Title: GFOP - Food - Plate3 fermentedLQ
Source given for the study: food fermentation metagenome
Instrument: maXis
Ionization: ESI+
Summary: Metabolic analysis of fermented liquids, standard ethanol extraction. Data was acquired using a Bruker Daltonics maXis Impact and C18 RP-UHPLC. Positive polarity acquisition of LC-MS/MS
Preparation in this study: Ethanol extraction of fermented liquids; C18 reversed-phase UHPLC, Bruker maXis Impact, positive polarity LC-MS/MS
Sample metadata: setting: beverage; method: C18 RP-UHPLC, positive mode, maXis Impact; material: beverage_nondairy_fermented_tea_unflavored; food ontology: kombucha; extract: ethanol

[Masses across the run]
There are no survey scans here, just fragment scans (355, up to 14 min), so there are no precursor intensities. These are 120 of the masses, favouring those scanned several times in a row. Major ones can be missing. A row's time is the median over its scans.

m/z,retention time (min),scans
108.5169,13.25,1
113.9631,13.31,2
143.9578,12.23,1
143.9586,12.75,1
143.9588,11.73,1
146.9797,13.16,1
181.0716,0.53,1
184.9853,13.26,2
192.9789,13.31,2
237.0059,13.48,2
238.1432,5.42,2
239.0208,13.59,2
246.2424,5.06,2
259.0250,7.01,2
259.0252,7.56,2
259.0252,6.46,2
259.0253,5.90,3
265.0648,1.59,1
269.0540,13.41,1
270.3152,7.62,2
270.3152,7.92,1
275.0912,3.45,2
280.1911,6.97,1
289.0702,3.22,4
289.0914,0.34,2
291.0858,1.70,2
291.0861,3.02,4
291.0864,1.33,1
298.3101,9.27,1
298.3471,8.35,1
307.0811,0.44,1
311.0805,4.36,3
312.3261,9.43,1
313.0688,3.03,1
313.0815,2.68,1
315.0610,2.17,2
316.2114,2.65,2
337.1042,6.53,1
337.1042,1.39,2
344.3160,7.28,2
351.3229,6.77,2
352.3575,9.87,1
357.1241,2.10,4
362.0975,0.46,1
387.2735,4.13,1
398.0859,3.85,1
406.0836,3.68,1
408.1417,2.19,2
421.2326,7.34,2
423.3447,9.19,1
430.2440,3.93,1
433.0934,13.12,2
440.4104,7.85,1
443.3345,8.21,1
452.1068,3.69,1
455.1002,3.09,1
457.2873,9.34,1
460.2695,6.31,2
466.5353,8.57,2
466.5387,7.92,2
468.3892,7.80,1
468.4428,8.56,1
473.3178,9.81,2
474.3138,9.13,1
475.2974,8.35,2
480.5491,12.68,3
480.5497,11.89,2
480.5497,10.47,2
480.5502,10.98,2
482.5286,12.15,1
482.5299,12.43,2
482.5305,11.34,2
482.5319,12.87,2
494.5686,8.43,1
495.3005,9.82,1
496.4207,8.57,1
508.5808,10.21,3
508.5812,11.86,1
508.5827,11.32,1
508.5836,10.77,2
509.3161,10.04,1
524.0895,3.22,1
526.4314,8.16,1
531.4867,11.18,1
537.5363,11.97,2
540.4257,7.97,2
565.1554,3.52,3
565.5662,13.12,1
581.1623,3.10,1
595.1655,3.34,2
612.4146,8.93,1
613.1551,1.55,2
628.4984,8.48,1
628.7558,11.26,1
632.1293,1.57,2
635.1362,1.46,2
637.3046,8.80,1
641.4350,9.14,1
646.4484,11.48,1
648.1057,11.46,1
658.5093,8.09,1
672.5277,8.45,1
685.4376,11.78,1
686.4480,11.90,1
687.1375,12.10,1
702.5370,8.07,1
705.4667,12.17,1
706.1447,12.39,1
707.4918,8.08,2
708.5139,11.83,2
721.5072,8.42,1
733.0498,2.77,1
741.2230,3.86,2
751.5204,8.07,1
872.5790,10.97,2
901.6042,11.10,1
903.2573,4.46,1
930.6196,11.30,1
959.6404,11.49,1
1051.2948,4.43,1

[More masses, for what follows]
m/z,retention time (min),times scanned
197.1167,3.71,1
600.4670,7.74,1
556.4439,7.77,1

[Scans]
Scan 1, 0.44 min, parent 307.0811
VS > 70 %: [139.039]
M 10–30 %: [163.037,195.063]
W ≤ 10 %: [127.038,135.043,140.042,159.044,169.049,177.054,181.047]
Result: [M+H]+ of Epigallocatechin (C15H14O7); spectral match. Oc1cc(O)c2c(c1)OC(c1cc(O)c(O)c(O)c1)C(O)C2 No standard was run, so an isomer is possible.
Assigned peaks:
127.038 C6H7O3+ (piece *c1cc(O)c(O)c(O)c1)
135.043 C8H7O2+
139.039 C7H7O3+
159.044 C10H7O2+
163.037 C9H7O3+
169.049 C8H9O4+
177.054 C10H9O3+

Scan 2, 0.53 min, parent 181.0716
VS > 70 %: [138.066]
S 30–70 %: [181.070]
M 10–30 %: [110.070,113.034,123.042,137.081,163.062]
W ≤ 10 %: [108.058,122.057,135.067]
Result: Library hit: Theobromine; C7H8N4O2; [M+H]+; Cn1cnc2c1c(=O)[nH]c(=O)n2C. A positional isomer or stereoisomer could give the same spectrum. Belongs to Organoheterocyclic compounds > Imidazopyrimidines.
Assigned peaks:
110.070 C5H8N3+
113.034 C4H5N2O2+
123.042 C5H5N3O+•
135.067 C6H7N4+
137.081 C6H9N4+
138.066 C6H8N3O+
181.070 precursor

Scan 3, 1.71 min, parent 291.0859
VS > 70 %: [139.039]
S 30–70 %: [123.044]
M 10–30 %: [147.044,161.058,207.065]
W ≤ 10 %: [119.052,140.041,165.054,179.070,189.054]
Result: Level 2: epicatechin | C15H14O6 | [M+H]+ | Oc1cc(O)c2c(c1)OC(c1ccc(O)c(O)c1)C(O)C2 Alternative with the same formula: 3`,4,4`,5,7-Pentahydroxyflavan (Oc1cc(O)c2c(c1)OC(c1ccc(O)c(O)c1)CC2O).
Assigned peaks:
123.044 C7H7O2+
139.039 C7H7O3+
147.044 C9H7O2+
165.054 C9H9O3+
179.070 C10H11O3+
189.054 C11H9O3+
207.065 C11H11O4+

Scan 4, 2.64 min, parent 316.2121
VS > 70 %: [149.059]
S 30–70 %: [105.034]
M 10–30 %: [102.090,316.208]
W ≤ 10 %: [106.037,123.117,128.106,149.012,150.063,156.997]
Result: Likely formula C16H29NO5 ([M+H]+, ion C16H30NO5+). This scan alone may not settle the call.
Ranked candidates for C16H29NO5 [M+H]+:
COC(=O)CCC(=O)OCCN1C(C)(C)CC(O)CC1(C)C 15%
COC(=O)CCC(=O)OC1CC(C)(C)N(CCO)C(C)(C)C1 (in silico) 4%
not listed 81%
Assigned peaks:
102.090 C5H12NO+
105.034 C7H5O+
149.059 C9H9O2+
316.208 precursor

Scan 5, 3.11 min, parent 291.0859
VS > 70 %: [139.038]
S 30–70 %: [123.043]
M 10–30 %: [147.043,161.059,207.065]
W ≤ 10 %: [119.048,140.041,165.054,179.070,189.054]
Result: Putatively epicatechin (C15H14O6, [M+H]+): Oc1cc(O)c2c(c1)OC(c1ccc(O)c(O)c1)C(O)C2 Could also be 3`,4,4`,5,7-Pentahydroxyflavan (Oc1cc(O)c2c(c1)OC(c1ccc(O)c(O)c1)CC2O).
Assigned peaks:
119.048 C8H7O+
123.043 C7H7O2+
139.038 C7H7O3+
147.043 C9H7O2+
161.059 C10H9O2+
165.054 C9H9O3+
179.070 C10H11O3+
189.054 C11H9O3+
207.065 C11H11O4+

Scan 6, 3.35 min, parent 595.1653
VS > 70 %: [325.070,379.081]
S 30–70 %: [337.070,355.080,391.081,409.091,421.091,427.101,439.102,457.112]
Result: [M+H]+ of Vicenin 2 (C27H30O15); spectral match. O=c1cc(-c2ccc(O)cc2)oc2c(C3OC(CO)C(O)C(O)C3O)c(O)c(C3OC(CO)C(O)C(O)C3O)c(O)c12 Could also be 5,7-dihydroxy-3-(4-hydroxyphenyl)-6,8-bis[3,4,5-trihydroxy-6-(hydroxymethyl)oxan-2-yl]chromen-4-one (O=c1c(-c2ccc(O)cc2)coc2c(C3OC(CO)C(O)C(O)C3O)c(O)c(C3OC(CO)C(O)C(O)C3O)c(O)c12).
Assigned peaks:
325.070 C18H13O6+
337.070 C19H13O6+
355.080 C19H15O7+
427.101 C22H19O9+
457.112 C23H21O10+

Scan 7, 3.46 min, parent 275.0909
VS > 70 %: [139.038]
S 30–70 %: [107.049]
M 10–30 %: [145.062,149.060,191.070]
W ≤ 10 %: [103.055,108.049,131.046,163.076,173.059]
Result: [M+H]+, C15H14O5, Oc1ccc(C2Oc3cc(O)cc(O)c3CC2O)cc1, Afzelechin [level 2] No standard was run, so an isomer is possible.
Assigned peaks:
103.055 C8H7+
107.049 C7H7O+ hydroxybenzyl
139.038 C7H7O3+
149.060 C9H9O2+
173.059 C11H9O2+
191.070 C11H11O3+

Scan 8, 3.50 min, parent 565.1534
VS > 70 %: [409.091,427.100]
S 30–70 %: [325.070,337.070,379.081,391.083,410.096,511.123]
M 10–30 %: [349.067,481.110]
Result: C26H28O14, seen as [M+H]+. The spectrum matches Isoschaftoside, O=c1cc(-c2ccc(O)cc2)oc2c(C3OC(CO)C(O)C(O)C3O)c(O)c(C3OCC(O)C(O)C3O)c(O)c12 (MSI level 2). Alternative with the same formula: Schaftoside (O=c1cc(-c2ccc(O)cc2)oc2c(C3OCC(O)C(O)C3O)c(O)c(C3OC(CO)C(O)C(O)C3O)c(O)c12).
Assigned peaks:
325.070 C18H13O6+
337.070 C19H13O6+
391.083 C15H19O12+
427.100 C22H19O9+
481.110 C25H21O10+
511.123 C26H23O11+

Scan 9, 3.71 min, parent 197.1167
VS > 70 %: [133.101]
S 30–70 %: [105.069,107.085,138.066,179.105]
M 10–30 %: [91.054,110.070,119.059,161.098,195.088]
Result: [M+H]+ of C11H16O3; best candidate, uncertain: Loliolide, CC1(C)CC(O)CC2(C)OC(=O)C=C12.
Ranked candidates for C11H16O3 [M+H]+:
Loliolide, CC1(C)CC(O)CC2(C)OC(=O)C=C12 64%
CC1(C)CC2=CC(=O)OC2C(C)(O)C1 6%
not listed 30%
Assigned peaks:
91.054 C7H7+
105.069 C8H9+
107.085 C8H11+
133.101 C10H13+
179.105 C11H15O2+

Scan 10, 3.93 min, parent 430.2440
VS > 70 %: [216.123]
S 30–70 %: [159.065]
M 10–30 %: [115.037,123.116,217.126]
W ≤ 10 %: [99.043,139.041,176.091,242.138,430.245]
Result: [M+H]+ of C21H35NO8, probably COC(=O)CCC(=O)OCCN1C(C)(C)CC(OC(=O)CCC(=O)OC)CC1(C)C. Class: Carboxylic acids and derivatives.
Ranked candidates for C21H35NO8 [M+H]+:
COC(=O)CCC(=O)OCCN1C(C)(C)CC(OC(=O)CCC(=O)OC)CC1(C)C 78%
not listed 22%
Assigned peaks:
99.043 C5H7O2+
123.116 C9H15+
159.065 C7H11O4+ (piece *CCOC(=O)CCC(=O)OC)
176.091 C7H14NO4+
216.123 C10H18NO4+
242.138 C12H20NO4+
430.245 precursor

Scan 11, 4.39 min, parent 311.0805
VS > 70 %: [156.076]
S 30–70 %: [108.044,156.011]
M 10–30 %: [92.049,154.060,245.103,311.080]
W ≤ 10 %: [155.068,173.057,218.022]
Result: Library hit: Sulfadimethoxine; C12H14N4O4S; [M+H]+; COc1cc(NS(=O)(=O)c2ccc(N)cc2)nc(OC)n1. Ambiguous: Sulfadoxine (COc1ncnc(NS(=O)(=O)c2ccc(N)cc2)c1OC) fits too. Belongs to Benzene and substituted derivatives.
Assigned peaks:
92.049 C6H6N+
108.044 C6H6NO+
154.060 C6H8N3O2+
156.011 C6H6NO2S+
156.076 C6H10N3O2+
218.022 C6H8N3O4S+
245.103 C12H13N4O2+
311.080 precursor

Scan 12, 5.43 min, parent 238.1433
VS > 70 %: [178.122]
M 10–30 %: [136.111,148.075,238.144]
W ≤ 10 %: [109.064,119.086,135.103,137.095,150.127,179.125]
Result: Likely formula C13H19NO3 ([M+H]+, ion C13H20NO3+).
Assigned peaks:
109.064 C7H9O+
119.086 C9H11+
136.111 C9H14N+
137.095 C9H13O+
148.075 C9H10NO+
150.127 C10H16N+
178.122 C11H16NO+
238.144 precursor

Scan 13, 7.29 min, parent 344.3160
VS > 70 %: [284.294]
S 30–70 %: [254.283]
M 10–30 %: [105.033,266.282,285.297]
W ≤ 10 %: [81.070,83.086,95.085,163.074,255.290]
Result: Tentatively the lipid Cer 20:0;O2 (C20H41NO3, [M+H]+).
Assigned peaks:
81.070 C6H9+
83.086 C6H11+
95.085 C7H11+
254.283 C17H36N+
266.282 C18H36N+
284.294 C18H38NO+

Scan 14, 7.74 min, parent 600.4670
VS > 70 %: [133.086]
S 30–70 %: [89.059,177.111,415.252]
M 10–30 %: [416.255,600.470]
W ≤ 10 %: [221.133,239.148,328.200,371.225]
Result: [M+NH4]+ of C30H62O10; probably Polidocanol, CCCCCCCCCCCCOCCOCCOCCOCCOCCOCCOCCOCCOCCO or a near isomer. Class: Organooxygen compounds.
Assigned peaks:
89.059 C4H9O2+
133.086 C6H13O3+
177.111 C8H17O4+
221.133 C17H17+
239.148 C10H23O6+
371.225 C16H35O9+
415.252 C18H39O10+
600.470 precursor

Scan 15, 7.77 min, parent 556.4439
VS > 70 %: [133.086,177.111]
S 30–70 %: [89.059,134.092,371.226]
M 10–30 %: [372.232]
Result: [M+NH4]+ of C28H58O9; probably Octaethylene glycol monododecyl ether, CCCCCCCCCCCCOCCOCCOCCOCCOCCOCCOCCOCCO or a near isomer. Class: Organooxygen compounds.
Assigned peaks:
89.059 C4H9O2+
133.086 C6H13O3+
177.111 C8H17O4+
371.226 C16H35O9+

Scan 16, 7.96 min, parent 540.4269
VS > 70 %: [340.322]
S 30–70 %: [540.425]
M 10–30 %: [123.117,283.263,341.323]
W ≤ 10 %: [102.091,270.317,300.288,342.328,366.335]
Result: Likely formula C31H57NO6 ([M+H]+, ion C31H58NO6+). Class: Fatty Acyls.
Ranked candidates for C31H57NO6 [M+H]+:
CCCCCCCCCCCCCCCC(=O)OCCN1C(C)(C)CC(OC(=O)CCC(=O)O)CC1(C)C (in silico) 23%
not listed 77%
Assigned peaks:
102.091 C5H12NO+
283.263 C18H35O2+
300.288 C18H38NO2+
340.322 C21H42NO2+
540.425 precursor

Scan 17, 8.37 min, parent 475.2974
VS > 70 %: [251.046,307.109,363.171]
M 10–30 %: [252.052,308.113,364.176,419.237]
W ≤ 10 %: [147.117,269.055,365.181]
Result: Likely formula C28H43O4P ([M+H]+, ion C28H44O4P+). Class: Organic phosphoric acids and derivatives.
Assigned peaks:
251.046 C12H12O4P+
307.109 C16H20O4P+
363.171 C20H28O4P+

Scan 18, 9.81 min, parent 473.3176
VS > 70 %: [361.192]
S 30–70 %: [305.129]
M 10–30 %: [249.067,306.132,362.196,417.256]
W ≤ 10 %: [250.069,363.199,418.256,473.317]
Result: Likely formula C29H45O3P ([M+H]+, ion C29H46O3P+). Class: Benzene and substituted derivatives.
Ranked candidates for C29H45O3P [M+H]+:
CC(C)(C)c1ccc(OP(C)(=O)Oc2ccc(C(C)(C)C)cc2C(C)(C)C)c(C(C)(C)C)c1 25%
bis(2,4-ditert-butylphenyl) methyl phosphite, COP(Oc1ccc(C(C)(C)C)cc1C(C)(C)C)Oc1ccc(C(C)(C)C)cc1C(C)(C)C 14%
Cc1cc(C(C)(C)C)c(OP(O)Oc2ccc(C(C)(C)C)cc2C(C)(C)C)c(C(C)(C)C)c1 11%
not listed 50%
Assigned peaks:
249.067 C13H14O3P+
305.129 C17H22O3P+
361.192 C21H30O3P+
417.256 C25H38O3P+
473.317 precursor

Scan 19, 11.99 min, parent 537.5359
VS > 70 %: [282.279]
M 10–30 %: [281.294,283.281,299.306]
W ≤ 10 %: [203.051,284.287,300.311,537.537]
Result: [M+H]+ of C34H68N2O2; a weak lead is N-[2-(hexadecanoylamino)ethyl]hexadecanamide, CCCCCCCCCCCCCCCC(=O)NCCNC(=O)CCCCCCCCCCCCCCC or something close to it.
Assigned peaks:
281.294 C18H37N2+
282.279 C18H36NO+
299.306 C18H39N2O+
537.537 precursor

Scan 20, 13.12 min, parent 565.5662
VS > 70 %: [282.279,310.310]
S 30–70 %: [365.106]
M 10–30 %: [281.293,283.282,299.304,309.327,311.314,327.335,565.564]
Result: [M+H]+ of C36H72N2O2; a weak lead is N-[2-(hexadecanoylamino)ethyl]octadecanamide, CCCCCCCCCCCCCCCCCC(=O)NCCNC(=O)CCCCCCCCCCCCCCC or something close to it. This scan alone may not settle the call.
Assigned peaks:
281.293 C18H37N2+
282.279 C18H36NO+
299.304 C18H39N2O+
309.327 C20H41N2+
310.310 C20H40NO+
327.335 C20H43N2O+
565.564 precursor

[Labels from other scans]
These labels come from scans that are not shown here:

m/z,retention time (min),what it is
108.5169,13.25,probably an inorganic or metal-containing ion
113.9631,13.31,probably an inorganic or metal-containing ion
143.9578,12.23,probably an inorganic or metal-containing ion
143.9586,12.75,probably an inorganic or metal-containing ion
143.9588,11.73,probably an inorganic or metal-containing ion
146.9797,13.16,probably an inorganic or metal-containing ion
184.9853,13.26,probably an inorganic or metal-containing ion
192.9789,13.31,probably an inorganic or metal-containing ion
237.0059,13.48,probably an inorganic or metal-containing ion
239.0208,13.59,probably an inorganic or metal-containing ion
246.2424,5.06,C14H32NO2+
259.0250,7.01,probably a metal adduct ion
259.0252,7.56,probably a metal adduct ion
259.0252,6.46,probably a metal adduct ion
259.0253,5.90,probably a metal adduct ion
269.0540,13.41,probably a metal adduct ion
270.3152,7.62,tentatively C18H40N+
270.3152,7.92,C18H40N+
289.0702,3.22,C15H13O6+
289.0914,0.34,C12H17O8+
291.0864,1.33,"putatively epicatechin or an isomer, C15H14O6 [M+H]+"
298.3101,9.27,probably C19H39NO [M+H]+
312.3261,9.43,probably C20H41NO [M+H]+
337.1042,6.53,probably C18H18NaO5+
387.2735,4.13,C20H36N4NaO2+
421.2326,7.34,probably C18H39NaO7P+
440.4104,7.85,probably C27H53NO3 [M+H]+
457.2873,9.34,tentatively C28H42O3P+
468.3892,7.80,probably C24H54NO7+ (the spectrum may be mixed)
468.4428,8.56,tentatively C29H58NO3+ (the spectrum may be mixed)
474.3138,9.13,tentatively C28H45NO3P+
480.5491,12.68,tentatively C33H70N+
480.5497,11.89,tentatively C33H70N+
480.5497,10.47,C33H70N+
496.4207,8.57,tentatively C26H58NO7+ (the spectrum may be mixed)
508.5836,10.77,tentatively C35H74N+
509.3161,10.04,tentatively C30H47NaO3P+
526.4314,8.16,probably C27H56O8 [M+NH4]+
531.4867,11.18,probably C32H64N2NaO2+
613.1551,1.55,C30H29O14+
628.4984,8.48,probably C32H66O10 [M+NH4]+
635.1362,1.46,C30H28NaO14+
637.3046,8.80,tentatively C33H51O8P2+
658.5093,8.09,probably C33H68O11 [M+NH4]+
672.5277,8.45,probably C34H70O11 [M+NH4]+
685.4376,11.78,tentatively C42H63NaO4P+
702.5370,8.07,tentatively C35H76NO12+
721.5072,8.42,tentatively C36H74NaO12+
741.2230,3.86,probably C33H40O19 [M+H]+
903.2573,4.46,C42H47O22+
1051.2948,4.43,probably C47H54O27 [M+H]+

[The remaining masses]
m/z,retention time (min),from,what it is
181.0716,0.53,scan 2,"putatively Theobromine, C7H8N4O2 [M+H]+"
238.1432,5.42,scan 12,probably C13H19NO3 [M+H]+
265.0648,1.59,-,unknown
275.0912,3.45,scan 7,"putatively Afzelechin, C15H14O5 [M+H]+"
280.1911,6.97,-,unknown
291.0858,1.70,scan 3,"putatively epicatechin or an isomer, C15H14O6 [M+H]+"
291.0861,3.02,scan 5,"putatively epicatechin or an isomer, C15H14O6 [M+H]+"
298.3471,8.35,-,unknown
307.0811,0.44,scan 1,"putatively Epigallocatechin, C15H14O7 [M+H]+"
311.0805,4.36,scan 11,"putatively Sulfadimethoxine or an isomer, C12H14N4O4S [M+H]+, often an added standard"
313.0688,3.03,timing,probably [M+Na]+ of the molecule that gives 291.0861 (putatively epicatechin or an isomer)
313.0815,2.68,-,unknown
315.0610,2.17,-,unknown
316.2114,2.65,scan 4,probably C16H29NO5 [M+H]+
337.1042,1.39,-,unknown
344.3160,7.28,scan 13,"tentatively Cer 20:0;O2, C20H41NO3 [M+H]+"
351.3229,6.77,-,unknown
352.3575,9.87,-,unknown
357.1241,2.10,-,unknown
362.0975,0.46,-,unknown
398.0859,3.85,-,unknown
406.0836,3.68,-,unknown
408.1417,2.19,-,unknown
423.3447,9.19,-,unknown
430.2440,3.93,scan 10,"likely COC(=O)CCC(=O)OCCN1C(C)(C)CC(OC(=O)CCC(=O)OC)CC1(C)C, C21H35NO8 [M+H]+, usually a lab contaminant"
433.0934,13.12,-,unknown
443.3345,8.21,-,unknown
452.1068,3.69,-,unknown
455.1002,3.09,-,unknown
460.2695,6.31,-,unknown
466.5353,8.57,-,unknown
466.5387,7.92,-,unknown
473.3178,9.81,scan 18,probably C29H45O3P [M+H]+
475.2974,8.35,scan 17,probably C28H43O4P [M+H]+
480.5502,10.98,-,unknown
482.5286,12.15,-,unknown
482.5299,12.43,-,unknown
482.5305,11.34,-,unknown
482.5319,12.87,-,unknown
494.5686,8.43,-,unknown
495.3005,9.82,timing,probably [M+Na]+ of the molecule that gives 473.3178 (C29H45O3P)
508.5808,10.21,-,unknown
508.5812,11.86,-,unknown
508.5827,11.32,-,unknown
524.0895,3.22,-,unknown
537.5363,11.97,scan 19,"tentatively N-[2-(hexadecanoylamino)ethyl]hexadecanamide or an isomer, C34H68N2O2 [M+H]+, usually a lab contaminant"
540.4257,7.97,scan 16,probably C31H57NO6 [M+H]+
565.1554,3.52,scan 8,"putatively Isoschaftoside or an isomer, C26H28O14 [M+H]+"
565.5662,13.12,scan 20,"tentatively N-[2-(hexadecanoylamino)ethyl]octadecanamide or an isomer, C36H72N2O2 [M+H]+, usually a lab contaminant"
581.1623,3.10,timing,probably [2M+H]+ of the molecule that gives 291.0861 (putatively epicatechin or an isomer)
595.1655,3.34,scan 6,"putatively Vicenin 2 or an isomer, C27H30O15 [M+H]+"
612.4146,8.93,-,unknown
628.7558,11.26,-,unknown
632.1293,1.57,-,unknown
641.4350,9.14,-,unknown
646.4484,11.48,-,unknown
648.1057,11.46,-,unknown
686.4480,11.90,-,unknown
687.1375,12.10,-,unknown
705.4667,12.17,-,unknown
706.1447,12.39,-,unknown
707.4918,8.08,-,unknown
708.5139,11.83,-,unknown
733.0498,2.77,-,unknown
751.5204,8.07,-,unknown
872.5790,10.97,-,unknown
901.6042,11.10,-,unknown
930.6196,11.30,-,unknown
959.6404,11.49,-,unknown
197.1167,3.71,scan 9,"tentatively Loliolide, C11H16O3 [M+H]+"
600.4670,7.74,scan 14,"likely Polidocanol or an isomer, C30H62O10 [M+NH4]+, usually a lab contaminant"
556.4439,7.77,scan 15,"likely Octaethylene glycol monododecyl ether or an isomer, C28H58O9 [M+NH4]+, usually a lab contaminant"

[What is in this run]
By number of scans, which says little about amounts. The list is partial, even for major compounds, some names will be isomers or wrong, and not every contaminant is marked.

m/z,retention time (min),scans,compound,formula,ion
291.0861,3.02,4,putatively epicatechin or an isomer,C15H14O6,[M+H]+
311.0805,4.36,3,"putatively Sulfadimethoxine or an isomer, often an added standard",C12H14N4O4S,[M+H]+
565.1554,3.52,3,putatively Isoschaftoside or an isomer,C26H28O14,[M+H]+
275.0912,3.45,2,putatively Afzelechin,C15H14O5,[M+H]+
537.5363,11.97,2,"tentatively N-[2-(hexadecanoylamino)ethyl]hexadecanamide or an isomer, usually a lab contaminant",C34H68N2O2,[M+H]+
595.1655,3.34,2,putatively Vicenin 2 or an isomer,C27H30O15,[M+H]+
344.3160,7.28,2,tentatively Cer 20:0;O2,C20H41NO3,[M+H]+
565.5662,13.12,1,"tentatively N-[2-(hexadecanoylamino)ethyl]octadecanamide or an isomer, usually a lab contaminant",C36H72N2O2,[M+H]+
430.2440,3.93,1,"likely COC(=O)CCC(=O)OCCN1C(C)(C)CC(OC(=O)CCC(=O)OC)CC1(C)C, usually a lab contaminant",C21H35NO8,[M+H]+
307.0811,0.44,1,putatively Epigallocatechin,C15H14O7,[M+H]+
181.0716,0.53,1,putatively Theobromine,C7H8N4O2,[M+H]+
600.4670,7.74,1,"likely Polidocanol or an isomer, usually a lab contaminant",C30H62O10,[M+NH4]+
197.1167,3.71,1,tentatively Loliolide,C11H16O3,[M+H]+
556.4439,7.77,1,"likely Octaethylene glycol monododecyl ether or an isomer, usually a lab contaminant",C28H58O9,[M+NH4]+